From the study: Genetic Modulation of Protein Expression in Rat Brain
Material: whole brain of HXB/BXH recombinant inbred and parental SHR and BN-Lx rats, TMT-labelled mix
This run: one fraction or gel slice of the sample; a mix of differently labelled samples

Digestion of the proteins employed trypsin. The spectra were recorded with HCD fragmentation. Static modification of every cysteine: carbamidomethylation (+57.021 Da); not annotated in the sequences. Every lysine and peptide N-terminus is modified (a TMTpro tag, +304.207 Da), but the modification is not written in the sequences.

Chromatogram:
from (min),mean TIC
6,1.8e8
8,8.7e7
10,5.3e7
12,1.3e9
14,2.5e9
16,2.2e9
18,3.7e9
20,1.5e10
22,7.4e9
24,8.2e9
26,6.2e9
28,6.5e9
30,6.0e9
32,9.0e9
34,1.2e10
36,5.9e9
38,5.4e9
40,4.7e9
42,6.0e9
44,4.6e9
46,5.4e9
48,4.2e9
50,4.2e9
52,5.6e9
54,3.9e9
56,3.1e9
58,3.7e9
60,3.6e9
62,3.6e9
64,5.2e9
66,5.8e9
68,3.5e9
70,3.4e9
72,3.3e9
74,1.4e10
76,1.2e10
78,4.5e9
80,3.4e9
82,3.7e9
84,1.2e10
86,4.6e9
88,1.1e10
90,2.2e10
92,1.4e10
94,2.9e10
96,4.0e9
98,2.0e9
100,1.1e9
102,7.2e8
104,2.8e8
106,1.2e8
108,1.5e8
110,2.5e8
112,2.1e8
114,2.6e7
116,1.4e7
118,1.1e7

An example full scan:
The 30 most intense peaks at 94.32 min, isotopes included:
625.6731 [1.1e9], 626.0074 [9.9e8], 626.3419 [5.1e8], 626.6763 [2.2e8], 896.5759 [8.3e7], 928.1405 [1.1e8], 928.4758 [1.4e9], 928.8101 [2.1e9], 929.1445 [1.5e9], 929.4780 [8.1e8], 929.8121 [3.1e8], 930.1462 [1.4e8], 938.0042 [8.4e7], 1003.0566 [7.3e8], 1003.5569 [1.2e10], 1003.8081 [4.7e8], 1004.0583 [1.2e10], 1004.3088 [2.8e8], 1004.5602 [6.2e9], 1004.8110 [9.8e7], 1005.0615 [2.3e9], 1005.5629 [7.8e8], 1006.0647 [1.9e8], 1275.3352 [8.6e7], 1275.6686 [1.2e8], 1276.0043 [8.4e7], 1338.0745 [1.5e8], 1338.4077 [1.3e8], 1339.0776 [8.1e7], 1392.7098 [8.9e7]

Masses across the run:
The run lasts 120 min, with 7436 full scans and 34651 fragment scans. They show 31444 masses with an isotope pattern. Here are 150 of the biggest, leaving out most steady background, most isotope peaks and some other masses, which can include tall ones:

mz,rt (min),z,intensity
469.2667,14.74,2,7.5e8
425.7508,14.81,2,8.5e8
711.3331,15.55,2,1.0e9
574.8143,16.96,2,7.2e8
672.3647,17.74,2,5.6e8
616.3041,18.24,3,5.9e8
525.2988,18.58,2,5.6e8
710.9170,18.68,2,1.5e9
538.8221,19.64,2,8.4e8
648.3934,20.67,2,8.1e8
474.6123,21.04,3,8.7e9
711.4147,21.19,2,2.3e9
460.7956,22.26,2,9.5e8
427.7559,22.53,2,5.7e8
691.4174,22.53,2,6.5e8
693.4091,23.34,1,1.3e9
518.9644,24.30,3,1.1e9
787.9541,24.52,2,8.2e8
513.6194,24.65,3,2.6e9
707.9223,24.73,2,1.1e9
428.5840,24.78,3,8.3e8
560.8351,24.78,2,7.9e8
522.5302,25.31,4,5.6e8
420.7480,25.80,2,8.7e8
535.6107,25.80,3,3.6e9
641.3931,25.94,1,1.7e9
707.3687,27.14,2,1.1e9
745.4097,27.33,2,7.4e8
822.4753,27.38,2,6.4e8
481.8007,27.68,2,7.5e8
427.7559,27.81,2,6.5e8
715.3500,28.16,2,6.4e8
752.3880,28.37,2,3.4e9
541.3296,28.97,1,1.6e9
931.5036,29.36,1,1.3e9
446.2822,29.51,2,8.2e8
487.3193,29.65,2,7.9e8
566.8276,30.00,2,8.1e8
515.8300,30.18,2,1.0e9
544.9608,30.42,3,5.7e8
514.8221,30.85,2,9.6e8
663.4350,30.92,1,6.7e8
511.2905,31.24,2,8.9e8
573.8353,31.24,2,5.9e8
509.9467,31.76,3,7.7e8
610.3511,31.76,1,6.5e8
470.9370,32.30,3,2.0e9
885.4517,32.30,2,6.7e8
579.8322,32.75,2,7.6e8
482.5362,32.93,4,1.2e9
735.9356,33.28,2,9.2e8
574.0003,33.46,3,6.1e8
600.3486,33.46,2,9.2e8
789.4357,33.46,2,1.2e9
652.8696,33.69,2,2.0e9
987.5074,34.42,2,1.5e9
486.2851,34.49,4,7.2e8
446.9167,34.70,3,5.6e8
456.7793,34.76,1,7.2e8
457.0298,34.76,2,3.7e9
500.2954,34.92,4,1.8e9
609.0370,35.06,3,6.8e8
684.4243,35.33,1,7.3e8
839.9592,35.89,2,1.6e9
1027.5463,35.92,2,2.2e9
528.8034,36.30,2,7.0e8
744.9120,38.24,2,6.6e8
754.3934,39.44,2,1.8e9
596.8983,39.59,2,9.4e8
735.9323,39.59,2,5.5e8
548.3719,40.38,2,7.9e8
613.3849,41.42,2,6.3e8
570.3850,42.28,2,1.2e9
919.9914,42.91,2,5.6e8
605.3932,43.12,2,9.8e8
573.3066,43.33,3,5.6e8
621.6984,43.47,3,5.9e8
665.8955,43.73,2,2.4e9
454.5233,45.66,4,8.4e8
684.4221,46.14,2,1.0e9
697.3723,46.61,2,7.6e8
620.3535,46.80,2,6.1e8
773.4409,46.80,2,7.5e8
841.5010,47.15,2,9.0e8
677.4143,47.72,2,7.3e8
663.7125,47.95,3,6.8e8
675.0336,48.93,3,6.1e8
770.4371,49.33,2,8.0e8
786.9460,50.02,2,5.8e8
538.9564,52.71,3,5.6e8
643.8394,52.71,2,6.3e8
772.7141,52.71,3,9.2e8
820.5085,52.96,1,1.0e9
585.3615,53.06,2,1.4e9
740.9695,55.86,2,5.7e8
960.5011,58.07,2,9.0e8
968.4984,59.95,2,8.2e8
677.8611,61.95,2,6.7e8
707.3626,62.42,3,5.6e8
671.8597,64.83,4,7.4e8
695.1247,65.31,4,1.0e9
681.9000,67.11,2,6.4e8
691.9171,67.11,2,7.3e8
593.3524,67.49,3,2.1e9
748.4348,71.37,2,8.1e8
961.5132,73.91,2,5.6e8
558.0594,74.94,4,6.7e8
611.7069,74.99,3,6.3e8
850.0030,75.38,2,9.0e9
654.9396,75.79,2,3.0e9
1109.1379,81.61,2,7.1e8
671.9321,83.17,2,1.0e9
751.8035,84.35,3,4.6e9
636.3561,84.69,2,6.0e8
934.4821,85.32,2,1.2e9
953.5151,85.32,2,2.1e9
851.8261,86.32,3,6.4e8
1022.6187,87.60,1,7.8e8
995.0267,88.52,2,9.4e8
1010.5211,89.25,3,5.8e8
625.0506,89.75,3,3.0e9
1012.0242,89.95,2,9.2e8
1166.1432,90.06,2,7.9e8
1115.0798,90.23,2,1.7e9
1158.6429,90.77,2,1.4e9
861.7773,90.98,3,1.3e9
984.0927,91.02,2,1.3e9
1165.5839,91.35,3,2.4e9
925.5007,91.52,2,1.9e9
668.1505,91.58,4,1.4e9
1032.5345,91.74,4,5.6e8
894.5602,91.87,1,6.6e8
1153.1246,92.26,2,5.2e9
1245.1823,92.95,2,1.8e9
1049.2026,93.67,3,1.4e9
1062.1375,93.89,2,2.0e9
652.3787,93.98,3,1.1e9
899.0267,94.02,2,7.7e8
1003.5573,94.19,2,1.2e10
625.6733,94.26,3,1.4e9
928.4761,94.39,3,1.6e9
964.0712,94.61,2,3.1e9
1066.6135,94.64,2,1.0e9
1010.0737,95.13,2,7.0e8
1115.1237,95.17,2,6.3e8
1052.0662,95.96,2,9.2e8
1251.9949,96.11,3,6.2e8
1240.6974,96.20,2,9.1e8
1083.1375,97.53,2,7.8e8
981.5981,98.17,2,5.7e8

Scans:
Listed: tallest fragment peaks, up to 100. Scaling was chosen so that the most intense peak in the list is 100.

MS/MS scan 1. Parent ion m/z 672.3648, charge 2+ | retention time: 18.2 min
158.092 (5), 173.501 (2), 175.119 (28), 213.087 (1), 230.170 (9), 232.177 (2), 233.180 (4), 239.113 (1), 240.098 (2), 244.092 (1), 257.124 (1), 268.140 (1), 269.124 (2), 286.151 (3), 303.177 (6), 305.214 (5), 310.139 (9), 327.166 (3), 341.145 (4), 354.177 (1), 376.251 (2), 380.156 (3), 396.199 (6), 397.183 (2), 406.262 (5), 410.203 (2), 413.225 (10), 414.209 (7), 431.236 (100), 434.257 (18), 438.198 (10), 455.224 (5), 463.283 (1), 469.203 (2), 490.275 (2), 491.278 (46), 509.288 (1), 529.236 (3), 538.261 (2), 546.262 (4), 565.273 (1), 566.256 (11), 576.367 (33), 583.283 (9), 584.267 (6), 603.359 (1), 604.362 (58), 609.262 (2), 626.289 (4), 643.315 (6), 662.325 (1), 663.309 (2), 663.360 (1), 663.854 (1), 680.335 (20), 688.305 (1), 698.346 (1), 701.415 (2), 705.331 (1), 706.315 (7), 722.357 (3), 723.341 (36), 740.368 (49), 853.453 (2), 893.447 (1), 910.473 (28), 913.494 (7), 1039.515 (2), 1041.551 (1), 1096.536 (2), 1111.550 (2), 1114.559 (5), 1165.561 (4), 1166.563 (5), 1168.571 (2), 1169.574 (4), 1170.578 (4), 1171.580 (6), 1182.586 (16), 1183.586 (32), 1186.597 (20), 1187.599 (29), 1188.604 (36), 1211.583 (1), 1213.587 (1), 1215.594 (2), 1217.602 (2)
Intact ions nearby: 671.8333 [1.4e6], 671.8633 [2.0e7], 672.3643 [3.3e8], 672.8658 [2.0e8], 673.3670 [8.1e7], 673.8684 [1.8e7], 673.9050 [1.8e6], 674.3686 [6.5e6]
Interpreted peaks: y1 (175.119), y2 (303.177), y3 (431.236), y4 (546.262), y5 (643.315), y6 (740.368), y7 (853.453), y8 (910.473), b1 (434.257), b2 (491.278), b3 (604.362), b4 (701.415), b6 (913.494), b7 (1041.551), y1-NH3 (158.092), y2-NH3 (286.151), y3-H2O (413.225), y3-NH3 (414.209), y4-NH3 (529.236), y5-NH3 (626.289), y6-H2O (722.357), y6-NH3 (723.341), y8-NH3 (893.447), a1 (406.262), a2 (463.283), a3 (576.367), precursor-H2O^2 (663.360), precursor-NH3^2 (663.854), internal PD (213.087), internal DQ (244.092), internal QQ (257.124), internal PPD (310.139), internal PDQ (341.145), internal PPDQ (438.198), internal PDQQ (469.203), internal PPDQQ (566.256), tag ion (305.214)
Candidates, best first:
- EGIPPDQQR (prob. 99%)

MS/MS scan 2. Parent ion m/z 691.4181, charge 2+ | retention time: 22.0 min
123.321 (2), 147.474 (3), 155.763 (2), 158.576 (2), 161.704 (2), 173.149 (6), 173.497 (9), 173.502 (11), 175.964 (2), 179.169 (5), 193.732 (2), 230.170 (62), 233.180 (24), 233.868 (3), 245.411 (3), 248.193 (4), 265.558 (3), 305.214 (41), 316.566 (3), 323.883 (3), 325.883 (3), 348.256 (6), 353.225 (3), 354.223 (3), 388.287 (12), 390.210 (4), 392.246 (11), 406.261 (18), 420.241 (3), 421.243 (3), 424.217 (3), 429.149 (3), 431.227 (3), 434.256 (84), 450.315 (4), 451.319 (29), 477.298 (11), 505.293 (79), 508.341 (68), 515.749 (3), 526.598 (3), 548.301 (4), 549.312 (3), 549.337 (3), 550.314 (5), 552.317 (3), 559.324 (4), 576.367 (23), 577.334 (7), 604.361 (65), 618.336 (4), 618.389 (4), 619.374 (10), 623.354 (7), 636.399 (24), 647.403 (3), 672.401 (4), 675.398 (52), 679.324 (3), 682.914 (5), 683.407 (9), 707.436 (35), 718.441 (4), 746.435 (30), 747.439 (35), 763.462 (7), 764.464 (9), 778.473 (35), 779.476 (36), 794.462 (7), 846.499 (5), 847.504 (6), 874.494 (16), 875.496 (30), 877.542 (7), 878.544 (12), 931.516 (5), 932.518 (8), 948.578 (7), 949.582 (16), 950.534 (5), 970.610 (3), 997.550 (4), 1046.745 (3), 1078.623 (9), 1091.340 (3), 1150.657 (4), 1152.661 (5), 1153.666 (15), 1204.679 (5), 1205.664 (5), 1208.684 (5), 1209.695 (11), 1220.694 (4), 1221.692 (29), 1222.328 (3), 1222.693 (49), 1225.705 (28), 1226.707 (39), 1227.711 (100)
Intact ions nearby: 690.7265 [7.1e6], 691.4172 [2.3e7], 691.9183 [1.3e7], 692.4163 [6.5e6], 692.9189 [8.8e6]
Interpreted peaks: y1 (451.319), y2 (508.341), y3 (636.399), y4 (764.464), y5 (877.542), y6 (948.578), b1 (434.256), b2 (505.293), b4 (746.435), b5 (874.494), b6 (931.516), y3-H2O (618.389), y3-NH3 (619.374), a1 (406.261), a2 (477.298), a4 (718.441), a5 (846.499), tag ion (305.214)
Candidates, best first:
- EALQQGK (prob. 99%)

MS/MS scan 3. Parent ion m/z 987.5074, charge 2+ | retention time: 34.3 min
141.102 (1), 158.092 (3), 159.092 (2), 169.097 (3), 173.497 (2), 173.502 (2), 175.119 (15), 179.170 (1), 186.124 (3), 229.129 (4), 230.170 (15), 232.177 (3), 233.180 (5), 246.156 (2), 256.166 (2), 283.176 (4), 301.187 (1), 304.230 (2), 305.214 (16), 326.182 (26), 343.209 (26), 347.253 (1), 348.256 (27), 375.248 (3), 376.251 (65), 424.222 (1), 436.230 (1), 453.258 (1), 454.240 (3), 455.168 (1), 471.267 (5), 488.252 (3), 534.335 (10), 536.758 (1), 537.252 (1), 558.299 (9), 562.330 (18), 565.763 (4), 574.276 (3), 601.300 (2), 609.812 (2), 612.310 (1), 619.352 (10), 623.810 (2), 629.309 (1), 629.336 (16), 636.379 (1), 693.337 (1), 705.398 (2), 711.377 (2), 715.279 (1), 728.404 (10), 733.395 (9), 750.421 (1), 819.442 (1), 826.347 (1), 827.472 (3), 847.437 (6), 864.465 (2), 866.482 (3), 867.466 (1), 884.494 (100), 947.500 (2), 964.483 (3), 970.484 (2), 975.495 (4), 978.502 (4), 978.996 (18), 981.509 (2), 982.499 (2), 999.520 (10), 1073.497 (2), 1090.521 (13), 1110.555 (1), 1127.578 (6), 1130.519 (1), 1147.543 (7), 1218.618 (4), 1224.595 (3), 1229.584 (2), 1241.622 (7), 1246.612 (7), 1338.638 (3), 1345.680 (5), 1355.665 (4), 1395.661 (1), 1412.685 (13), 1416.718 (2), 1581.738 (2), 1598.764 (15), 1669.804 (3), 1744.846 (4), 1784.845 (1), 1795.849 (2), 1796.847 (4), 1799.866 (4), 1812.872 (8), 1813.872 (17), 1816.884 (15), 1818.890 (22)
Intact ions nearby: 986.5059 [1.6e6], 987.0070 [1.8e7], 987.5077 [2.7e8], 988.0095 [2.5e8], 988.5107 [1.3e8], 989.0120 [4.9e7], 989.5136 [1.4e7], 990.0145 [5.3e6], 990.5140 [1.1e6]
Interpreted peaks: y1 (175.119), y2 (246.156), y3 (343.209), y4 (471.267), y5 (558.299), y6 (629.336), y7 (728.404), y8 (827.472), y9 (884.494), y10 (999.520), y11 (1127.578), y12 (1241.622), y13 (1355.665), y14 (1412.685), y15 (1598.764), b1 (376.251), b2 (562.330), b3 (619.352), b4 (733.395), b5 (847.437), b6 (975.495), b7 (1090.521), b8 (1147.543), b9 (1246.612), b10 (1345.680), b11 (1416.718), y1-NH3 (158.092), y2-NH3 (229.129), y3-NH3 (326.182), y4-H2O (453.258), y4-NH3 (454.240), y6-NH3 (612.310), y7-NH3 (711.377), y9-H2O (866.482), y9-NH3 (867.466), y10-H2O (981.509), y10-NH3 (982.499), y11-NH3 (1110.555), y12-NH3 (1224.595), y13-NH3 (1338.638), y14-NH3 (1395.661), y15-NH3 (1581.738), b7-NH3 (1073.497), b8-NH3 (1130.519), b9-NH3 (1229.584), a1 (348.256), a2 (534.335), a4 (705.398), a5 (819.442), a6 (947.500), a9 (1218.618), precursor-H2O^2 (978.502), precursor-NH3^2 (978.996), internal PA-CO (141.102), internal PA (169.097), internal GVV (256.166), imm. W (159.092), tag ion (305.214)
Candidates, best first:
- AWGNNQDGVVASQPAR (prob. 99%)

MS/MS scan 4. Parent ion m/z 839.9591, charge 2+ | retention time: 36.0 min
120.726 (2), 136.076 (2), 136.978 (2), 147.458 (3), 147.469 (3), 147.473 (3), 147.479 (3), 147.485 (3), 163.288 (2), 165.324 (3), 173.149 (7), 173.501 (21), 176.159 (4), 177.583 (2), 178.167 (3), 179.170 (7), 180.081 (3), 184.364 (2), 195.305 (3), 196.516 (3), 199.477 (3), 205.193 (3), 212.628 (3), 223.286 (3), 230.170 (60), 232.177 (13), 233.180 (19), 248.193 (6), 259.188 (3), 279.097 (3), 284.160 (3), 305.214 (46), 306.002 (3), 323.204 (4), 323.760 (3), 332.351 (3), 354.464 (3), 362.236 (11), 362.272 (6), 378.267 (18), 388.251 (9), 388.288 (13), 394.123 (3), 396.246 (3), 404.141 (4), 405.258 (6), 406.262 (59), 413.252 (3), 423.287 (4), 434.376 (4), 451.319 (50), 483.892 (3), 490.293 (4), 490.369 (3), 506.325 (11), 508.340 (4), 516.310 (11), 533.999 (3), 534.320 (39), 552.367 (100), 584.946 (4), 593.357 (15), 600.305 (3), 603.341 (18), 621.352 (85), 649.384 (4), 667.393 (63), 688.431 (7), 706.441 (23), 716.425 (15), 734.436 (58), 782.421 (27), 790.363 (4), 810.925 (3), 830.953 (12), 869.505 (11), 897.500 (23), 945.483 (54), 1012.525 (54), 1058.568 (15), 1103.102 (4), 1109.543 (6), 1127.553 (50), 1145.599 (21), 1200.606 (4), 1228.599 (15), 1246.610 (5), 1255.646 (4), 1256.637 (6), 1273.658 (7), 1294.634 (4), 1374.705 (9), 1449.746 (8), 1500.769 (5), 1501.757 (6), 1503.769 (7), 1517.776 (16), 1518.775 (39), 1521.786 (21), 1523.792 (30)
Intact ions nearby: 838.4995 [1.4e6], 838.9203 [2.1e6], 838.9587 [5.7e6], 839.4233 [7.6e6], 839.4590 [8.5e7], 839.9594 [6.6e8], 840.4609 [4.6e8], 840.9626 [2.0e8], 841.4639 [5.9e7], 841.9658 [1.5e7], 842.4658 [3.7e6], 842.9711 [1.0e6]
Interpreted peaks: y1 (451.319), y2 (552.367), y3 (667.393), y4 (782.421), y5 (945.483), y6 (1058.568), y7 (1145.599), y8 (1273.658), b1 (406.262), b2 (534.320), b3 (621.352), b4 (734.436), b5 (897.500), b6 (1012.525), b7 (1127.553), b8 (1228.599), y3-H2O (649.384), y8-H2O (1255.646), y8-NH3 (1256.637), b2-H2O (516.310), b3-H2O (603.341), b4-H2O (716.425), b7-H2O (1109.543), a1 (378.267), a2 (506.325), a3 (593.357), a4 (706.441), a5 (869.505), a8 (1200.606), precursor-H2O^2 (830.953), internal YD (279.097), internal YDD (394.123), imm. Y (136.076), tag ion (305.214)
Candidates, best first:
- TQSIYDDTK (prob. 99%)

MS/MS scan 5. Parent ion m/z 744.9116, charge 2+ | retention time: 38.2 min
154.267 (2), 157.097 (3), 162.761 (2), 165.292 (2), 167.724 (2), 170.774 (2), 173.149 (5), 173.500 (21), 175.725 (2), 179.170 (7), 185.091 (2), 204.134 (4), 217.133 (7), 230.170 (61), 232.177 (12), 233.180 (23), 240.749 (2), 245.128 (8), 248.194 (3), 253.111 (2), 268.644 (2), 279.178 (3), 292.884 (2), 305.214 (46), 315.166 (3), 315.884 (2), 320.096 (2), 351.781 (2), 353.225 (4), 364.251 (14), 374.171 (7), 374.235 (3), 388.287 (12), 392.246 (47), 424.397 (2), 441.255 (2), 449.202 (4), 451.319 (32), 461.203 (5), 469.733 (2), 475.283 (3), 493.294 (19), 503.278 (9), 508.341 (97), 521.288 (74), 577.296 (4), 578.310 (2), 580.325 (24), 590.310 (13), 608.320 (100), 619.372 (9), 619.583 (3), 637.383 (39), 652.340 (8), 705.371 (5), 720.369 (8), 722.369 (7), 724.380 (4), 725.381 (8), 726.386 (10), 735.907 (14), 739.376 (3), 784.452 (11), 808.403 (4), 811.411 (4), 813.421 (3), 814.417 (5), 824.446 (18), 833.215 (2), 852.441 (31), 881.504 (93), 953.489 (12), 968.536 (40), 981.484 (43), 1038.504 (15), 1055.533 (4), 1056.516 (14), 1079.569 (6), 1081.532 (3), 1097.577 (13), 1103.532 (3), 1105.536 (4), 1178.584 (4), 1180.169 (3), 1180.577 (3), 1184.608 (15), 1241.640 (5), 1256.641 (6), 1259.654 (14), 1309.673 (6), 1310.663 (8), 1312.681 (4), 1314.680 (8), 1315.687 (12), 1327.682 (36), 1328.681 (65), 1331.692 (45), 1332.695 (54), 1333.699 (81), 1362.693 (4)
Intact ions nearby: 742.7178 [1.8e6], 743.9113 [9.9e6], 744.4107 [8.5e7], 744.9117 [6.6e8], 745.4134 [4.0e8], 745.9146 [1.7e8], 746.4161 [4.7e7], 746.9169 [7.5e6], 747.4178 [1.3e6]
Interpreted peaks: y1 (451.319), y2 (508.341), y3 (637.383), y4 (784.452), y5 (881.504), y5^2 (441.255), y6 (968.536), y7 (1097.577), b1 (392.246), b2 (521.288), b3 (608.320), b4 (705.371), b5 (852.441), b6 (981.484), b7 (1038.504), y3-H2O (619.372), y7-H2O (1079.569), b2-H2O (503.278), b3-H2O (590.310), a1 (364.251), a2 (493.294), a3 (580.325), a5 (824.446), a6 (953.489), precursor-H2O^2 (735.907), internal SP-CO (157.097), internal SP (185.091), internal PF-CO (217.133), internal PF (245.128), internal PFE (374.171), internal ESPF (461.203), tag ion (305.214)
Candidates, best first:
- SESPFEGK (prob. 99%)

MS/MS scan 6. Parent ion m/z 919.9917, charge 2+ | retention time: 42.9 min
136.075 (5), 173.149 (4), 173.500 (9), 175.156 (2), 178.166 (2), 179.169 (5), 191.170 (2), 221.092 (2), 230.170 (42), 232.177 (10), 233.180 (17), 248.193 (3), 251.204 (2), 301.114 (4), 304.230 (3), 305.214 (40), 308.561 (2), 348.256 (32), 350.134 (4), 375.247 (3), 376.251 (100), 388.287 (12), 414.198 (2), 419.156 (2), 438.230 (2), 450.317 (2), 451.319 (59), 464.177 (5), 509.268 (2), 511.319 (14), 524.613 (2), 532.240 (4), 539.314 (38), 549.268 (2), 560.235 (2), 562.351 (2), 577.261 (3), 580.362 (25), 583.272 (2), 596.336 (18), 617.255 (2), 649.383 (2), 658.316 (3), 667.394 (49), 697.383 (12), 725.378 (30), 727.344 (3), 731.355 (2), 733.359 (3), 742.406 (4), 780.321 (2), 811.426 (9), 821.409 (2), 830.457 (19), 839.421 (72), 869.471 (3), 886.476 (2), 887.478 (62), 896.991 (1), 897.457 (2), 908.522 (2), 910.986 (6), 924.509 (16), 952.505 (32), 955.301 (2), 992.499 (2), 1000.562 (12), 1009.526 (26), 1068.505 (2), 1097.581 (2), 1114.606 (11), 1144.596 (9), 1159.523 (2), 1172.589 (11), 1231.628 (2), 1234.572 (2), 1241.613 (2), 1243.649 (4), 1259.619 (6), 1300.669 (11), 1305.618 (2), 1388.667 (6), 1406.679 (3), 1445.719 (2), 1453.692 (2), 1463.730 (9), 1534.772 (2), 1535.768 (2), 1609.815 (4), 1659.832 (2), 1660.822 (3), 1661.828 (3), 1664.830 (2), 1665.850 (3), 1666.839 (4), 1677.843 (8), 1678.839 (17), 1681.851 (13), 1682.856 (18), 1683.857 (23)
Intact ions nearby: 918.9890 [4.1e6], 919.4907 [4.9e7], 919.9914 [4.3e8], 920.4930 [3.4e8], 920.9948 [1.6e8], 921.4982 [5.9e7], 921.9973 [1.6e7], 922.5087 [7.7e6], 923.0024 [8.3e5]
Interpreted peaks: y1 (451.319), y2 (580.362), y3 (667.394), y4 (830.457), y5 (887.478), y6 (1000.562), y7 (1114.606), y8 (1243.649), y9 (1300.669), y10 (1463.730), b1 (376.251), b2 (539.314), b3 (596.336), b4 (725.378), b5 (839.421), b6 (952.505), b7 (1009.526), b8 (1172.589), b9 (1259.619), b10 (1388.667), y2-H2O (562.351), y3-H2O (649.383), y5-H2O (869.471), y7-NH3 (1097.581), y10-H2O (1445.719), b5-H2O (821.409), b7-NH3 (992.499), b9-H2O (1241.613), a1 (348.256), a2 (511.319), a4 (697.383), a5 (811.426), a6 (924.509), a8 (1144.596), a9 (1231.628), precursor-H2O^2 (910.986), internal YG (221.092), internal GEN (301.114), internal YGE (350.134), internal GENI (414.198), internal YGEN (464.177), imm. Y (136.075), tag ion (305.214)
Candidates, best first:
- AYGENIGYSEK (prob. 99%)

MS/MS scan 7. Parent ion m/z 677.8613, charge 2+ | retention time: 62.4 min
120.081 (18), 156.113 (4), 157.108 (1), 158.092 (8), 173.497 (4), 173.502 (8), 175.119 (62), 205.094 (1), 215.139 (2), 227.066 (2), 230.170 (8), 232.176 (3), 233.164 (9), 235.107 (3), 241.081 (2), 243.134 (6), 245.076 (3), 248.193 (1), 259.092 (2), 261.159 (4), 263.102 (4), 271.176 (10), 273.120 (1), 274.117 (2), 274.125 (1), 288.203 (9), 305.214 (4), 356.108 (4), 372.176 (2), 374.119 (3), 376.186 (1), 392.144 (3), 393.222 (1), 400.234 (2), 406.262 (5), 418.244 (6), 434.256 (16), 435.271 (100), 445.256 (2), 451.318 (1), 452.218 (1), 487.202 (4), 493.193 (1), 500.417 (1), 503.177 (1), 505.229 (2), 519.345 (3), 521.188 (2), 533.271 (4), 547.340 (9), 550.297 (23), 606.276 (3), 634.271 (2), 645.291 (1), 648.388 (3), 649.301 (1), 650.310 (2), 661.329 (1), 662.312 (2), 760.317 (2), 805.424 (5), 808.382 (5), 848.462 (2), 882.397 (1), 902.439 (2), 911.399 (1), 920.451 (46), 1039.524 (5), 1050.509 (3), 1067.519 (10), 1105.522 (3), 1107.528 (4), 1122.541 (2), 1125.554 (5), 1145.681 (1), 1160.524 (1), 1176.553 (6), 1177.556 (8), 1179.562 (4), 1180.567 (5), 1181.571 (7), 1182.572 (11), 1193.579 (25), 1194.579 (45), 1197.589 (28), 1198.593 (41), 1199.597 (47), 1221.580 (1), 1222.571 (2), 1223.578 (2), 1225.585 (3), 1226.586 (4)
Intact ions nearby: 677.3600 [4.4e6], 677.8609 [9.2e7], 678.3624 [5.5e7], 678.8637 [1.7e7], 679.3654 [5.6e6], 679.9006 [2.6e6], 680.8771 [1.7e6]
Interpreted peaks: y1 (175.119), y2 (288.203), y3 (435.271), y4 (550.297), y6 (808.382), b1 (434.256), b2 (547.340), b4 (805.424), b5 (920.451), b6 (1067.519), y1-H2O (157.108), y1-NH3 (158.092), y2-NH3 (271.176), y3-NH3 (418.244), y4-NH3 (533.271), y5-H2O (661.329), y5-NH3 (662.312), b5-H2O (902.439), a1 (406.262), a2 (519.345), a3 (648.388), a6 (1039.524), internal LE-CO (215.139), internal ED-H2O (227.066), internal FI-CO (233.164), internal DF-CO (235.107), internal EE-H2O (241.081), internal LE (243.134), internal ED (245.076), internal EE (259.092), internal FI (261.159), internal DF (263.102), internal EED-H2O (356.108), internal LEE (372.176), internal EED (374.119), internal DFI (376.186), internal EDF (392.144), internal LEED (487.202), internal EDFI (505.229), internal EEDF (521.188), imm. F (120.081), tag ion (305.214)
Candidates, best first:
- ELEEDFIR (prob. 99%)

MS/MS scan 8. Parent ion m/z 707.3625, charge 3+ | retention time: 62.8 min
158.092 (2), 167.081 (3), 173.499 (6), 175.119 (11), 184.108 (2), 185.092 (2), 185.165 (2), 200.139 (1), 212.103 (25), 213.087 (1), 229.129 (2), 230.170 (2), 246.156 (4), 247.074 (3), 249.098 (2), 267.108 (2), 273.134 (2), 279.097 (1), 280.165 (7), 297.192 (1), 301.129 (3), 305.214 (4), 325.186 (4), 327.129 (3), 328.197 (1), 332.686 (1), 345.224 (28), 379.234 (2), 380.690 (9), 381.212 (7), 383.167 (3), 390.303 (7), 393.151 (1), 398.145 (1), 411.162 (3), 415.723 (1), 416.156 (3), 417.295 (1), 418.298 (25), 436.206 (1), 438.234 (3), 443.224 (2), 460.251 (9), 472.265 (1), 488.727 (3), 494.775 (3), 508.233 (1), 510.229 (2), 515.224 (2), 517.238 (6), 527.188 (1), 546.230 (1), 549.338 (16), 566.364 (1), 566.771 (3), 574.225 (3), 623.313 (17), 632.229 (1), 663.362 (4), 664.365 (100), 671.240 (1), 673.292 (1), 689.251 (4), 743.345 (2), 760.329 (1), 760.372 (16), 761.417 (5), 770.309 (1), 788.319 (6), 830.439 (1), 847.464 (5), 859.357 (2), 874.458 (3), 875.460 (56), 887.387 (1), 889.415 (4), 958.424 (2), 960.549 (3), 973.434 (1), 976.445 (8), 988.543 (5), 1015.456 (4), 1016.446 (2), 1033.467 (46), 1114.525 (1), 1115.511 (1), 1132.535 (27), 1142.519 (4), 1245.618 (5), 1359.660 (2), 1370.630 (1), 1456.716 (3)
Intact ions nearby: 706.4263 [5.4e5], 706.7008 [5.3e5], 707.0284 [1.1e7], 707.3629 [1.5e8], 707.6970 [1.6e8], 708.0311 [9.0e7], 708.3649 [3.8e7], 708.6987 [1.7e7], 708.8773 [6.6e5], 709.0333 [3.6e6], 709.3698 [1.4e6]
Interpreted peaks: y1 (175.119), y2 (246.156), y3 (345.224), y4 (460.251), y5 (623.313), y6 (760.372), y6^2 (380.690), y7 (889.415), y8 (976.445), y8^2 (488.727), y9 (1033.467), y9^2 (517.238), y10 (1132.535), y10^2 (566.771), y11 (1245.618), y12 (1359.660), y13 (1456.716), b1 (418.298), b2 (549.338), b3 (664.365), b4 (761.417), b5 (875.460), b6 (988.543), y1-NH3 (158.092), y2-NH3 (229.129), y3-NH3 (328.197), y4-NH3 (443.224), y6-NH3 (743.345), y7-H2O^2 (436.206), y9-H2O (1015.456), y9-NH3 (1016.446), y9-H2O^2 (508.233), y10-H2O (1114.525), y10-NH3 (1115.511), a1 (390.303), a5 (847.464), a6 (960.549), internal PN-CO (184.108), internal DP-CO (185.092), internal PN (212.103), internal DP (213.087), internal MD (247.074), internal EH-H2O (249.098), internal EH (267.108), internal HY-CO (273.134), internal YD (279.097), internal HY (301.129), internal PNI (325.186), internal DPN (327.129), internal GSEH (411.162), internal HYD (416.156), internal HYDV (515.224), tag ion (305.214)
Candidates, best first:
- IMDPNIVGSEHYDVAR (prob. 99%)

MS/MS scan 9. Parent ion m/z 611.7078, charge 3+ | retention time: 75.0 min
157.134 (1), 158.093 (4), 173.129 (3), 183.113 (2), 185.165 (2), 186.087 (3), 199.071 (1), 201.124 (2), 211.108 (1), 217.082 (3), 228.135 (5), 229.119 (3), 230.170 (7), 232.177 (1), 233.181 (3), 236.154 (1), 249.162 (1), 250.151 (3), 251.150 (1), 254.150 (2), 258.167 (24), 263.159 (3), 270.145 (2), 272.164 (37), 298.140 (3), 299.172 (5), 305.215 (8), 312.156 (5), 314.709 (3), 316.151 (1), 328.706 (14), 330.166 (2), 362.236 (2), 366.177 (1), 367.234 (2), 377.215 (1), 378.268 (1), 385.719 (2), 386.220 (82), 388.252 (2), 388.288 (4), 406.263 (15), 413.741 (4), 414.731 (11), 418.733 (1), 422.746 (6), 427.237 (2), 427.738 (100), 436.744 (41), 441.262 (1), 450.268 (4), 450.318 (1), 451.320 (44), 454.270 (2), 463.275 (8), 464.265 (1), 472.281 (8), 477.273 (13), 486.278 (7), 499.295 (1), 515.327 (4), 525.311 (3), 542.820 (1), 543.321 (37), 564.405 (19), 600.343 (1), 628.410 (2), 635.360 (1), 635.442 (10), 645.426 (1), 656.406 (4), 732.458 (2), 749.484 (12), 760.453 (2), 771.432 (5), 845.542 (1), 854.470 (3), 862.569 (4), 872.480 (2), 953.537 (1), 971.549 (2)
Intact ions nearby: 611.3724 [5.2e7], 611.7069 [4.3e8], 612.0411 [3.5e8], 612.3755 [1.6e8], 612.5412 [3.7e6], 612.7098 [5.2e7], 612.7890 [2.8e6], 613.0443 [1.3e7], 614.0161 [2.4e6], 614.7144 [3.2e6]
Interpreted peaks: y1 (451.320), y2 (564.405), y3 (635.442), y4 (749.484), y5 (862.569), b1 (406.263), b2 (543.321), b2^2 (272.164), b3 (656.406), b3^2 (328.706), b4 (771.432), b4^2 (386.220), b5 (872.480), b5^2 (436.744), b6 (971.549), b6^2 (486.278), b7^2 (542.820), b9^2 (635.360), y4-NH3 (732.458), y5-NH3 (845.542), b2-H2O (525.311), b2-H2O^2 (263.159), b4-H2O^2 (377.215), b5-H2O (854.470), b5-H2O^2 (427.738), b6-H2O (953.537), b6-H2O^2 (477.273), a1 (378.268), a2 (515.327), a3 (628.410), internal NA-CO (158.093), internal TV-CO (173.129), internal TV-H2O (183.113), internal NA (186.087), internal DT-H2O (199.071), internal TV (201.124), internal DT (217.082), internal IN (228.135), internal ID (229.119), internal HI (251.150), internal DTV-H2O (298.140), internal INA (299.172), internal IDT-H2O (312.156), internal DTV (316.151), internal IDT (330.166), internal HID (366.177), tag ion (305.215)
Candidates, best first:
- THIDTVINALK (prob. 99%)

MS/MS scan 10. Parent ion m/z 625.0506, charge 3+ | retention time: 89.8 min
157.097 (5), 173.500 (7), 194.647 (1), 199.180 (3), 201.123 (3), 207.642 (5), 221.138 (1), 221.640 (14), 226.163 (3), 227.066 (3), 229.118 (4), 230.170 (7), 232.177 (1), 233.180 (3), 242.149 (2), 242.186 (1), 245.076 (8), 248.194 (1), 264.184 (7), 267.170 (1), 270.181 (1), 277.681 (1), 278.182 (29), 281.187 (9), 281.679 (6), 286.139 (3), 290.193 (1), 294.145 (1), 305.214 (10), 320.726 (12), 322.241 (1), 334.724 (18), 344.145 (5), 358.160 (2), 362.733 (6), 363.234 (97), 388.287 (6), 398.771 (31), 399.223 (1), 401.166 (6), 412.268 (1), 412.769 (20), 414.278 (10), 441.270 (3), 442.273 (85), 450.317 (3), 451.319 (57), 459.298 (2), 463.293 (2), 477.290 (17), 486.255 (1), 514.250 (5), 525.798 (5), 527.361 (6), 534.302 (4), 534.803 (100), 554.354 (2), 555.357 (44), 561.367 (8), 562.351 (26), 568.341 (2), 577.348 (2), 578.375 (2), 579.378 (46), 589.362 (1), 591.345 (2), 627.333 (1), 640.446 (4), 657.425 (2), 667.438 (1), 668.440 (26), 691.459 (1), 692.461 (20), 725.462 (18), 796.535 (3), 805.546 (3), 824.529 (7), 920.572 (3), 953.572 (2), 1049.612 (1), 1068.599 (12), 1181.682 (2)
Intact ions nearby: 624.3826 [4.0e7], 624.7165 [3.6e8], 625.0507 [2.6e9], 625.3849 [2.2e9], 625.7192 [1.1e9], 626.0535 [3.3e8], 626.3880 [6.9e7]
Interpreted peaks: y1 (451.319), y1^2 (226.163), y2 (579.378), y2^2 (290.193), y3 (692.461), y4 (805.546), y5 (920.572), y6 (1049.612), b1 (442.273), b1^2 (221.640), b2 (555.357), b2^2 (278.182), b3 (668.440), b3^2 (334.724), b4 (725.462), b4^2 (363.234), b5 (824.529), b5^2 (412.769), b6 (953.572), b6^2 (477.290), b7 (1068.599), b7^2 (534.803), b8 (1181.682), b8^2 (591.345), y2-H2O (561.367), y2-NH3 (562.351), y2-NH3^2 (281.679), b7-H2O^2 (525.798), a1 (414.278), a2 (527.361), a3 (640.446), a5 (796.535), internal GV (157.097), internal VE-CO (201.123), internal ED-H2O (227.066), internal VE (229.118), internal LQ (242.149), internal ED (245.076), internal LGV (270.181), internal GVE (286.139), internal VED (344.145), internal EDL (358.160), internal LGVE (399.223), internal GVED (401.166), tag ion (305.214)
Candidates, best first:
- HLLGVEDLLQK (prob. 99%)

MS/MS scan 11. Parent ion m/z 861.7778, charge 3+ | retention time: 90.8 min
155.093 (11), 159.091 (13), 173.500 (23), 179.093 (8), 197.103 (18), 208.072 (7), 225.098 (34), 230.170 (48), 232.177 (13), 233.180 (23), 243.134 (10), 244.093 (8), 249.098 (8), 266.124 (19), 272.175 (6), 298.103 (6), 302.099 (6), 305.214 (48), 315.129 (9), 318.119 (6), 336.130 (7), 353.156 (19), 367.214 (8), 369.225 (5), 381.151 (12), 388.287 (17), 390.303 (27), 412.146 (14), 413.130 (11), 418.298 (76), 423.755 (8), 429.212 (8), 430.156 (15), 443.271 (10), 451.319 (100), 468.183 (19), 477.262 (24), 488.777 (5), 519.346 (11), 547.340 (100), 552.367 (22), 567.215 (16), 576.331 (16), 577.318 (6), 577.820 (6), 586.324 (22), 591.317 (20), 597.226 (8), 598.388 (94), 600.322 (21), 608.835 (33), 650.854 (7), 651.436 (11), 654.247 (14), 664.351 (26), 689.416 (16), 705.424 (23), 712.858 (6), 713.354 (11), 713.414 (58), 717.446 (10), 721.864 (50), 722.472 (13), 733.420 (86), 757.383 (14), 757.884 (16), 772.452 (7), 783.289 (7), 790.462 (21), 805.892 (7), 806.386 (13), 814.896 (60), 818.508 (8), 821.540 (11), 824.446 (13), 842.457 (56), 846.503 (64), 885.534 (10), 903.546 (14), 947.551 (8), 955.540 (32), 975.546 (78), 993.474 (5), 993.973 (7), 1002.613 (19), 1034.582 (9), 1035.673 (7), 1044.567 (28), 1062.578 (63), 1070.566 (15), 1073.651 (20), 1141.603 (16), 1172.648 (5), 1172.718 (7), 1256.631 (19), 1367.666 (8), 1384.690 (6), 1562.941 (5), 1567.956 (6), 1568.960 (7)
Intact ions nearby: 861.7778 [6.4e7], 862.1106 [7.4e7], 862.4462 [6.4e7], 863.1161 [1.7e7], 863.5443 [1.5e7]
Interpreted peaks: y1 (451.319), y2 (598.388), y3 (713.414), y4 (842.457), y5 (955.540), y6 (1070.566), y7 (1141.603), y8 (1256.631), y9 (1384.690), b1 (418.298), b2 (547.340), b3 (733.420), b4 (846.503), b5 (975.546), b6 (1062.578), b7^2 (600.322), b8^2 (664.351), b9^2 (721.864), b10^2 (757.383), b11^2 (814.896), b14^2 (993.474), y4-H2O (824.446), y9-NH3 (1367.666), b6-H2O (1044.567), b7-H2O^2 (591.317), b9-H2O^2 (712.858), b9-NH3^2 (713.354), b11-H2O^2 (805.892), b11-NH3^2 (806.386), a1 (390.303), a2 (519.346), a3 (705.424), a4 (818.508), a5 (947.551), a6 (1034.582), internal SH-CO (197.103), internal SH (225.098), internal LE (243.134), internal QD (244.093), internal HQ (266.124), internal DAD (302.099), internal QDA (315.129), internal SHQ (353.156), internal HQD (381.151), internal EWL (429.212), internal QDAD (430.156), internal SHQD (468.183), imm. W (159.091), tag ion (305.214), b10^2 iso1 (757.884), b14^2 iso1 (993.973)
Candidates, best first:
- IEWLESHQDADIEDFK (prob. 99%)
Probably co-isolated: GDVLTIVAVTK/2 at m/z 862.54, with b2 (477.262), y2 (552.367), b3 (576.331), y3 (651.436), b4 (689.416), y4 (722.472), b5 (790.462), y5 (821.540), b6 (903.546), b7 (1002.613), y7 (1035.673), b8 (1073.651), b9 (1172.718)

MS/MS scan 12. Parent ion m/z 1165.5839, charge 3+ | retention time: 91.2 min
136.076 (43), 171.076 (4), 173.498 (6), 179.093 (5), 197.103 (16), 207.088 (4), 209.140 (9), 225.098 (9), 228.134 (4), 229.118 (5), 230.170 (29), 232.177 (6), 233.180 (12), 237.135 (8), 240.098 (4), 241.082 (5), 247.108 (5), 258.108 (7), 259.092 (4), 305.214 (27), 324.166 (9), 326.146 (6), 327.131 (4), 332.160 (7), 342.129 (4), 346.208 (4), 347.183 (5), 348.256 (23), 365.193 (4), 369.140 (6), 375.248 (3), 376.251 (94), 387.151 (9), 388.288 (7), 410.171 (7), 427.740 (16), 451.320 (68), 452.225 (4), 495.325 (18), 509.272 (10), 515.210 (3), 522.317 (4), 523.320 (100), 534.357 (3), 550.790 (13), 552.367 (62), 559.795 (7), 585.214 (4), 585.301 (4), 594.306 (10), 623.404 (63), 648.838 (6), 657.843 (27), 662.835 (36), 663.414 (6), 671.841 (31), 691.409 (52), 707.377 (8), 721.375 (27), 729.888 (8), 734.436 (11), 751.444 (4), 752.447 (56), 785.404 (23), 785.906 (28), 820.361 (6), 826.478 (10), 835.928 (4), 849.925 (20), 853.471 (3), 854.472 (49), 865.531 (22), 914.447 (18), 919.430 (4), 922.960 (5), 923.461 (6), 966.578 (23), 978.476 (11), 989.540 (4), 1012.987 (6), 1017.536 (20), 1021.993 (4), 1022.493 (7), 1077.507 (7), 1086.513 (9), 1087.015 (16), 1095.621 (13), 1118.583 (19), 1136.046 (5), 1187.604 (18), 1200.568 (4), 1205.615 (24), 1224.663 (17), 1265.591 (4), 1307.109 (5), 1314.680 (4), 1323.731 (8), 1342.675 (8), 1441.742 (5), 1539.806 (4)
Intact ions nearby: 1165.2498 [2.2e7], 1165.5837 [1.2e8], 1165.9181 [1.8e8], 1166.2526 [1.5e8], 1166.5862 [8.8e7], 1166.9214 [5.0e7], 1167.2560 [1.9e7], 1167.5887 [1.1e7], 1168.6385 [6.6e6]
Interpreted peaks: y1 (451.320), y2 (552.367), y3 (623.404), y4 (752.447), y5 (865.531), y6 (966.578), y7 (1095.621), y8 (1224.663), y9 (1323.731), y11 (1539.806), b1 (376.251), b2 (523.320), b4 (691.409), b5 (854.472), b6 (1017.536), b7 (1118.583), b8 (1205.615), b9 (1342.675), b9^2 (671.841), b10 (1441.742), b10^2 (721.375), b11^2 (785.404), b12^2 (849.925), b13^2 (914.447), b14^2 (978.476), b15^2 (1021.993), b16^2 (1086.513), b17^2 (1136.046), b18^2 (1200.568), y2-H2O (534.357), y4-H2O (734.436), b8-H2O (1187.604), b9-H2O^2 (662.835), b15-H2O^2 (1012.987), b16-H2O^2 (1077.507), b20-NH3^2 (1307.109), a1 (348.256), a2 (495.325), a4 (663.414), a5 (826.478), a6 (989.540), a9 (1314.680), internal SH-CO (197.103), internal SH-H2O (207.088), internal HV-CO (209.140), internal SH (225.098), internal VQ (228.134), internal EV (229.118), internal HV (237.135), internal QE-H2O (240.098), internal EE-H2O (241.082), internal QE (258.108), internal EE (259.092), internal SHV (324.166), internal TSH (326.146), internal YY (327.131), internal PAY (332.160), internal HVQ (365.193), internal QEE-H2O (369.140), internal QEE (387.151), internal SHVQ (452.225), internal YYTS (515.210), imm. Y (136.076), tag ion (305.214), b11^2 iso1 (785.906), b15^2 iso1 (1022.493), b16^2 iso1 (1087.015)
Candidates, best first:
- AFPAYYTSHVQEEQSEVEETIEATK (prob. 99%)

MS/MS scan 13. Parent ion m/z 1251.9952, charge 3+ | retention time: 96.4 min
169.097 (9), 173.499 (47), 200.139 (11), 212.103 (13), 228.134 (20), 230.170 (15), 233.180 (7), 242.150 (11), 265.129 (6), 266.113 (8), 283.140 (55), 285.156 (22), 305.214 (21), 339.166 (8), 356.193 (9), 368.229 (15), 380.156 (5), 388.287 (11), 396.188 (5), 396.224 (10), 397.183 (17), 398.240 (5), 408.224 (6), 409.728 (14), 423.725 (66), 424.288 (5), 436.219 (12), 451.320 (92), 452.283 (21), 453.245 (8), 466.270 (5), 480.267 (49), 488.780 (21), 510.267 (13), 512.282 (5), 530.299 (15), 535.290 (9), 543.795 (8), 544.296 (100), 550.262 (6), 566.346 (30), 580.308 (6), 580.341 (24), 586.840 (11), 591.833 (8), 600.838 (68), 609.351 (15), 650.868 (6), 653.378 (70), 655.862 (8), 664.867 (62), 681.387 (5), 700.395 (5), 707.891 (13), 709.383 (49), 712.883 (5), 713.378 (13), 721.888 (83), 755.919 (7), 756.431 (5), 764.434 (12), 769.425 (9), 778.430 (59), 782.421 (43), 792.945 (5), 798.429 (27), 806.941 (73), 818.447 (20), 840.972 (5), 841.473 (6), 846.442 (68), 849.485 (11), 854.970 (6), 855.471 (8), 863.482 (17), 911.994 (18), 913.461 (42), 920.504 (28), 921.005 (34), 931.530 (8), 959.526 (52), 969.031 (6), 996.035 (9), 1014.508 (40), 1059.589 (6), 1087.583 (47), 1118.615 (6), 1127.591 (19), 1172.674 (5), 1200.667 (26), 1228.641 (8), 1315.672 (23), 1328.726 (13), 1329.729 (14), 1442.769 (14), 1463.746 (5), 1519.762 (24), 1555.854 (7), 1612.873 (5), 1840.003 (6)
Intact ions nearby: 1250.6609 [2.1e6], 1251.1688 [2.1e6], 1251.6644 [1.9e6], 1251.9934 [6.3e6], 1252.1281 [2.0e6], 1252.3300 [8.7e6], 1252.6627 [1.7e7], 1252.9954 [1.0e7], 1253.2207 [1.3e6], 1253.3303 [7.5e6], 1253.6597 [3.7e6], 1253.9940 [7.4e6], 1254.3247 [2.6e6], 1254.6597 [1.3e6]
Interpreted peaks: y1 (451.320), y2 (566.346), y3 (653.378), y4 (782.421), y5 (913.461), y6 (1014.508), y7 (1127.591), y8 (1228.641), y9 (1315.672), y11 (1519.762), b1 (452.283), b2 (580.341), b3 (709.383), b4 (846.442), b4^2 (423.725), b5 (959.526), b5^2 (480.267), b6 (1087.583), b6^2 (544.296), b7 (1200.667), b7^2 (600.838), b8 (1328.726), b8^2 (664.867), b9 (1442.769), b9^2 (721.888), b10 (1555.854), b10^2 (778.430), b11 (1612.873), b11^2 (806.941), b12^2 (863.482), b13 (1840.003), b13^2 (920.504), b14^2 (969.031), b6-H2O^2 (535.290), b7-H2O^2 (591.833), b8-H2O^2 (655.862), b9-H2O^2 (712.883), b9-NH3^2 (713.378), b10-H2O^2 (769.425), b11-NH3^2 (798.429), b12-NH3^2 (854.970), b13-NH3^2 (911.994), b15-NH3^2 (996.035), a1 (424.288), a3 (681.387), a4 (818.447), a5 (931.530), a6 (1059.589), a7 (1172.674), internal PA (169.097), internal NL-CO (200.139), internal NP (212.103), internal NL (228.134), internal LQ (242.150), internal NPA (283.140), internal NLG (285.156), internal LQN (356.193), internal INPA (396.224), internal NPAN (397.183), internal NLGI (398.240), internal PANIG (453.245), tag ion (305.214), b12-NH3^2 iso1 (855.471), b13^2 iso1 (921.005), b8 iso1 (1329.729)
Candidates, best first:
- FQEHLQLQNLGINPANIGFSTLTMESDK (prob. 99%)

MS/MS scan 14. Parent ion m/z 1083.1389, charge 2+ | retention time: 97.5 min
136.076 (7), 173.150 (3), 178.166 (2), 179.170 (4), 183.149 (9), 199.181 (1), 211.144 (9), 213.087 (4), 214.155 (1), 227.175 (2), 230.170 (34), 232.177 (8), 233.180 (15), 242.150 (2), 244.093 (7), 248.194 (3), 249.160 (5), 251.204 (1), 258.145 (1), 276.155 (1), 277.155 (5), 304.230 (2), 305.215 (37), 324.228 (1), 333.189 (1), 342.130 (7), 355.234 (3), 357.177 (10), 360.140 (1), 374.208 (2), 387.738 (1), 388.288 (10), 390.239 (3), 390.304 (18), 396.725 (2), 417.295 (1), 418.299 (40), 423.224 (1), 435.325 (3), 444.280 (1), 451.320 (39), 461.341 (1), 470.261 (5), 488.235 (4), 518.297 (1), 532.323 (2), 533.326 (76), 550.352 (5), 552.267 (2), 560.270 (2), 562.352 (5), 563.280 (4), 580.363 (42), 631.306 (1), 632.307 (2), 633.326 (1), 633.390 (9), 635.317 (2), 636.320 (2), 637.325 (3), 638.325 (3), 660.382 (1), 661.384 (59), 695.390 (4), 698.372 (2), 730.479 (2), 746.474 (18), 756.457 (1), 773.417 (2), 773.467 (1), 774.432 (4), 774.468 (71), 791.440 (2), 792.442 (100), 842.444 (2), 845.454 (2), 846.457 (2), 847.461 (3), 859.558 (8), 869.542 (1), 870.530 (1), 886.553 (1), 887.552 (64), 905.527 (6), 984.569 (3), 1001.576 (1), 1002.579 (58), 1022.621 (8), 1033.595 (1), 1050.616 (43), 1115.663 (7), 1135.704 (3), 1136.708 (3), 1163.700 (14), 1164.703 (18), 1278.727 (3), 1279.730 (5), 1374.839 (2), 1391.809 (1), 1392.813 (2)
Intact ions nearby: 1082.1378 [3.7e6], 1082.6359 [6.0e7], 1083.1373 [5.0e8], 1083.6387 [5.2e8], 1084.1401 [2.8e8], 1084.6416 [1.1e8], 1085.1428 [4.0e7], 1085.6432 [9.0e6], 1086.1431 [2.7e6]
Interpreted peaks: y1 (451.320), y2 (580.363), y3 (695.390), y4 (792.442), y5 (905.527), y6 (1002.579), y7 (1115.663), y8 (1278.727), y9 (1391.809), b1 (418.299), b2 (533.326), b3 (661.384), b4 (774.468), b5 (887.552), b6 (1050.616), b7 (1163.700), y2-H2O (562.352), y4-H2O (774.432), y6-H2O (984.569), b4-H2O (756.457), b5-H2O (869.542), b5-NH3 (870.530), b6-NH3 (1033.595), a1 (390.304), a3 (633.390), a4 (746.474), a5 (859.558), a6 (1022.621), a7 (1135.704), internal IP-CO (183.149), internal LI-CO (199.181), internal IP (211.144), internal PD (213.087), internal QL-CO (214.155), internal LI (227.175), internal QL (242.150), internal DQ (244.093), internal IY-CO (249.160), internal IY (277.155), internal IPL (324.228), internal PDE (342.130), internal QLI (355.234), internal DQL (357.177), internal YIP (374.208), internal LIY (390.239), internal PLPD (423.224), internal DQLI (470.261), internal QLIY (518.297), internal PLPDE (552.267), imm. Y (136.076), tag ion (305.215), a7 iso1 (1136.708), b7 iso1 (1164.703), y8 iso1 (1279.730), y9 iso1 (1392.813)
Candidates, best first:
- LDQLIYIPLPDEK (prob. 99%)

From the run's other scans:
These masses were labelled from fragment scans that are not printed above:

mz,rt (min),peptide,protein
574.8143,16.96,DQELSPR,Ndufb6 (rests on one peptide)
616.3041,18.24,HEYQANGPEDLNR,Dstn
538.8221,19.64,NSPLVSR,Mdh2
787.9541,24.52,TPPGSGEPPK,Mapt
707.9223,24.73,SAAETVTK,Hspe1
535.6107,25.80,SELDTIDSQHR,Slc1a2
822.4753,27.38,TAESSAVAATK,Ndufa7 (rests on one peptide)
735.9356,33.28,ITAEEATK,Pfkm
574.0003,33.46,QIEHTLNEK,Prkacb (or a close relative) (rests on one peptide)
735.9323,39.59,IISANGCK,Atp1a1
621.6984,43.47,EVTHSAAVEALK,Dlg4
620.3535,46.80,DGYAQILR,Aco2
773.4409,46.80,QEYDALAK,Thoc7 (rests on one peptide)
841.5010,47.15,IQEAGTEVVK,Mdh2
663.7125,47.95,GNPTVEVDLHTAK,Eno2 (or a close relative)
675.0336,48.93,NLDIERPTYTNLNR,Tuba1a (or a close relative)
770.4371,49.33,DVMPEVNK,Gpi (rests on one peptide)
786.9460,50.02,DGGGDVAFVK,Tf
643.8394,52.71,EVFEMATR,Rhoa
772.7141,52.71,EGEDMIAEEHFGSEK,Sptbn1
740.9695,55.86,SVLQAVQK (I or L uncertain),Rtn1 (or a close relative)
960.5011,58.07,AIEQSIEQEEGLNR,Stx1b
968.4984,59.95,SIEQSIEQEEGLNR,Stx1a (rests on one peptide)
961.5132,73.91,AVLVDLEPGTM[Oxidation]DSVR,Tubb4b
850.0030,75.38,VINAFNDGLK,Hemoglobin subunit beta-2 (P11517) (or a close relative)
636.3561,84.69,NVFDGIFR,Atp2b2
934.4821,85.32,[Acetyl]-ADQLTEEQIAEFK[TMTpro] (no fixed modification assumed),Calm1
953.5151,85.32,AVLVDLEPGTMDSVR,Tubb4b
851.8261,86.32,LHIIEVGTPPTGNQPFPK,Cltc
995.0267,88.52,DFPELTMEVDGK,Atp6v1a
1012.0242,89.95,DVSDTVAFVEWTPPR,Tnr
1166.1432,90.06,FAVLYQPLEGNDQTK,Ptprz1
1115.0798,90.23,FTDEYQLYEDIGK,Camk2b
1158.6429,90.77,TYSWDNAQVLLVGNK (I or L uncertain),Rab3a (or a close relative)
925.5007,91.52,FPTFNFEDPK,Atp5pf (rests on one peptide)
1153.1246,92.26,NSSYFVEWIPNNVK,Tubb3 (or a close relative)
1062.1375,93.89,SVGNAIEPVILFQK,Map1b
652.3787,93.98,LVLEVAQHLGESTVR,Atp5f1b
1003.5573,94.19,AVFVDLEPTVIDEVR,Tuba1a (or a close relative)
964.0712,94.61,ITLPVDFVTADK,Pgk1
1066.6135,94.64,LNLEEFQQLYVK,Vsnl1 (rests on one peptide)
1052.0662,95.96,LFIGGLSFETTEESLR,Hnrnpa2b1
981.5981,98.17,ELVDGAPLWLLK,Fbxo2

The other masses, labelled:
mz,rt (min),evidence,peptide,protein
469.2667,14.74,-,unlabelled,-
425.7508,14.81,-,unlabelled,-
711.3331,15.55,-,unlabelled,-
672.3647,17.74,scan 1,EGIPPDQQR,Uba52 (or a close relative)
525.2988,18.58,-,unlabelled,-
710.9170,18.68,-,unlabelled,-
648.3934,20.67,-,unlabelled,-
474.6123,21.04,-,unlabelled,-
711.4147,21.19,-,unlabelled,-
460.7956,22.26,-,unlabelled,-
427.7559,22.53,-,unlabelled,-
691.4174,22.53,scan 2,EALQQGK,Pbxip1
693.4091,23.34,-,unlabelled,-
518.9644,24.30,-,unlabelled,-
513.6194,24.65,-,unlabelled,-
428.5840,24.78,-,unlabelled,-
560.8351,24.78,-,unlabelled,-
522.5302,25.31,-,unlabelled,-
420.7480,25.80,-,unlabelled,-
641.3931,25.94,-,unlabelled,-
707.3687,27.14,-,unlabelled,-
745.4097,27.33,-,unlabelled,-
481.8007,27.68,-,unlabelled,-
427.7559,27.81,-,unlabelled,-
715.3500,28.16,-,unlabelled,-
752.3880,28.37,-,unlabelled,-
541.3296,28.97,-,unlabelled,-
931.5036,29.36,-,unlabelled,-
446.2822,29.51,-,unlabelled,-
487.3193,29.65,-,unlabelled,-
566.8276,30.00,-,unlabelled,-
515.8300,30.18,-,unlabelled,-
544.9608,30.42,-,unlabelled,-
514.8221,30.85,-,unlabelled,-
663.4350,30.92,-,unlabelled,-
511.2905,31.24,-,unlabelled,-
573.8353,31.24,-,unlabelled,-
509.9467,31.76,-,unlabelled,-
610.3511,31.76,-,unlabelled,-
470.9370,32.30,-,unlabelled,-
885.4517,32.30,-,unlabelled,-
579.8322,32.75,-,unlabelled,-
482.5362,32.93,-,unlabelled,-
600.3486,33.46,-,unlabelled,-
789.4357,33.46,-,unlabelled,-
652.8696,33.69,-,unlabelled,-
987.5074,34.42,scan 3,AWGNNQDGVVASQPAR,Snap25
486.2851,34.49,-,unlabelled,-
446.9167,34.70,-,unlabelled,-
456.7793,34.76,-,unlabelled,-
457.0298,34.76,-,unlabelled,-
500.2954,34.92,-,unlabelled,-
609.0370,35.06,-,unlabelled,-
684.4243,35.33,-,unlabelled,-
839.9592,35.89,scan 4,TQSIYDDTK,Slc1a2
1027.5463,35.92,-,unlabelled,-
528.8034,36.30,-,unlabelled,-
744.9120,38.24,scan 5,SESPFEGK,Map1b
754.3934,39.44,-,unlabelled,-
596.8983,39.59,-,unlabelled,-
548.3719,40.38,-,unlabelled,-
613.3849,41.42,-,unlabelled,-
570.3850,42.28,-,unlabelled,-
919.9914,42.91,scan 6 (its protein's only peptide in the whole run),AYGENIGYSEK,Atp1b1 (rests on one peptide)
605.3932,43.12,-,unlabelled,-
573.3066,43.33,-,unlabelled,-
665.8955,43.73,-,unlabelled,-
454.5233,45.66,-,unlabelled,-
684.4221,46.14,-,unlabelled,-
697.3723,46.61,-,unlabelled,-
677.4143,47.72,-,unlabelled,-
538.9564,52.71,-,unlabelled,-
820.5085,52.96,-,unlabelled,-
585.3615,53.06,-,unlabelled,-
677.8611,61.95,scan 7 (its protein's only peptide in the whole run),ELEEDFIR,Cotl1 (rests on one peptide)
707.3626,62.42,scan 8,IMDPNIVGSEHYDVAR,Atp5f1b
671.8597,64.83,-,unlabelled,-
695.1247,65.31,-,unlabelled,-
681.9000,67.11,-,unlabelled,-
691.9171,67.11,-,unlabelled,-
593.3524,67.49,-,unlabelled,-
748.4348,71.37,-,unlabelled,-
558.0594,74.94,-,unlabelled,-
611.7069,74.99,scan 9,THIDTVINALK,Ap2a1
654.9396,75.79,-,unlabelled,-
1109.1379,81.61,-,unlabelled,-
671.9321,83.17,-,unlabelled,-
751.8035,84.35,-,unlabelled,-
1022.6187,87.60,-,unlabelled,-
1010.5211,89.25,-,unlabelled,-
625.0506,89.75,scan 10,HLLGVEDLLQK,Sptbn1
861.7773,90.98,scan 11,IEWLESHQDADIEDFK,Hspa5
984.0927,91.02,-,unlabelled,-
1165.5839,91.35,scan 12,AFPAYYTSHVQEEQSEVEETIEATK,Nefl
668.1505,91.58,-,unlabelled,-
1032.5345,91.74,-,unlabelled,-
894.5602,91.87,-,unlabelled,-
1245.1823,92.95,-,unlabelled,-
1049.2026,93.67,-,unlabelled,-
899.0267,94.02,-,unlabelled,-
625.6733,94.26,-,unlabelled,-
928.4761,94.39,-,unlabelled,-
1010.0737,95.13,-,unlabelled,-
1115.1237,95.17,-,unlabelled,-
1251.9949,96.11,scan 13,FQEHLQLQNLGINPANIGFSTLTMESDK,Cltc
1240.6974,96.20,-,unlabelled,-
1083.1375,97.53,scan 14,LDQLIYIPLPDEK,Vcp

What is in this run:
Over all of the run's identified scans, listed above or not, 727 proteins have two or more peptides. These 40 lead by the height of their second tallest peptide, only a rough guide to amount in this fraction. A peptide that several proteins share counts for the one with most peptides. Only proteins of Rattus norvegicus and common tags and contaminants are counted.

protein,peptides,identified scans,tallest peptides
"Amino acid transporter (Slc1a2, Q8K5B5)",4,35,3.6e9 1.6e9 2.8e7
"Calcium/calmodulin-dependent protein kinase type II subunit beta (Camk2b, P08413)",4,24,1.7e9 1.0e9 4.0e8
"Spectrin beta chain (Sptbn1, A6JQC5)",15,40,3.0e9 9.2e8 3.2e8
"Malate dehydrogenase, mitochondrial (Mdh2, P04636)",5,30,9.0e8 8.4e8 4.4e8
"Microtubule-associated protein 1B (Map1b, P15205)",8,26,2.0e9 6.6e8 5.4e8
"Clathrin heavy chain 1 (Cltc, P11442)",11,57,6.4e8 6.2e8 5.4e8
"Tubulin alpha-1A chain (Tuba1a, P68370) (or a close relative)",8,92,1.2e10 6.1e8 9.2e6
"ATP synthase F(1) complex catalytic subunit beta, mitochondrial (Atp5f1b, P10719)",9,68,1.1e9 5.6e8 2.3e8
"Sodium/potassium-transporting ATPase subunit alpha-1 (Atp1a1, P06685)",10,26,5.5e8 4.8e8 1.6e8
"Plasma membrane calcium-transporting ATPase 2 (Atp2b2, P11506)",9,27,6.0e8 3.5e8 6.6e7
"Spectrin beta chain, non-erythrocytic 2 (Sptbn2, Q9QWN8)",7,23,3.9e8 3.4e8 3.0e8
"Transitional endoplasmic reticulum ATPase (Vcp, P46462)",6,15,7.8e8 3.1e8 1.6e7
"Heterogeneous nuclear ribonucleoproteins A2/B1 (Hnrnpa2b1, A7VJC2)",3,15,9.2e8 3.1e8 4.0e6
"Sodium/potassium-transporting ATPase subunit alpha-3 (Atp1a3, P06687)",3,76,3.3e8 3.0e8 5.2e6
"Reticulon-1 (Rtn1, Q64548)",4,9,5.7e8 3.0e8 2.2e7
"Brain abundant, membrane attached signal protein 1 (Basp1, A0ABK0LPS0)",3,31,4.8e8 2.6e8 5.1e6
"Amino acid transporter heavy chain SLC3A2 (Slc3a2, Q794F9)",3,10,2.7e8 2.6e8 1.8e7
"AP-2 complex subunit mu (Ap2m1, P84092)",2,5,2.8e8 2.6e8
"F-box protein 2 (Fbxo2, A0A8I6A9Y7)",3,11,5.7e8 2.5e8 6.1e6
"Tubulin beta-3 chain (Tubb3, Q4QRB4)",6,19,5.2e9 2.4e8 2.3e7
"Neurochondrin (Ncdn, O35095)",2,5,3.2e8 2.4e8
"Reticulon-4 (Rtn4, Q9JK11)",5,10,4.3e8 2.2e8 6.7e7
"V-type proton ATPase catalytic subunit A (Atp6v1a, A0A1W2Q641)",4,34,9.4e8 2.0e8 5.5e7
"Syntaxin-1B (Stx1b, P61265)",4,21,9.0e8 2.0e8 4.4e6
"Dihydropyrimidinase-related protein 4 (Dpysl4, Q62951)",4,13,3.9e8 2.0e8 2.6e7
"Protein disulfide-isomerase A3 (Pdia3, P11598)",3,12,4.9e8 1.9e8 7.1e6
"Dihydropyrimidinase-related protein 2 (Dpysl2, P47942)",5,43,7.7e9 1.8e8 7.6e7
"Neurofilament light polypeptide (Nefl, P19527)",3,14,2.4e9 1.8e8 9.1e6
"Cytoplasmic dynein 1 heavy chain 1 (Dync1h1, P38650)",14,30,2.8e8 1.7e8 1.3e8
"Fatty acid synthase (Fasn, P12785)",4,17,2.1e8 1.7e8 3.6e7
"ATP synthase F(1) complex subunit alpha, mitochondrial (Atp5f1a, P15999)",7,16,2.6e8 1.7e8 1.6e8
"Plectin (Plec, P30427)",12,33,1.6e8 1.6e8 1.2e8
"NADH-ubiquinone oxidoreductase 75 kDa subunit, mitochondrial (Ndufs1, Q66HF1)",7,16,5.4e8 1.6e8 9.6e7
"Glutathione S-transferase LANCL1 (Lancl1, Q9QX69)",2,11,2.8e8 1.6e8
"Drebrin-like protein (Dbnl, Q9JHL4)",2,7,2.2e8 1.6e8
"Alpha-1-macroglobulin (A1m, Q63041)",2,5,2.0e8 1.6e8
"Synapsin-2 (Syn2, Q63537)",5,25,2.9e8 1.5e8 2.5e7
"Non-selective voltage-gated ion channel VDAC2 (Vdac2, P81155)",3,18,3.4e8 1.5e8 2.4e7
"Adenylyl cyclase-associated protein 1 (Cap1, Q08163)",2,9,1.7e8 1.5e8
"Isoform 2 of Tropomyosin beta chain (Tpm2, P58775-2) (or a close relative)",2,5,2.3e8 1.5e8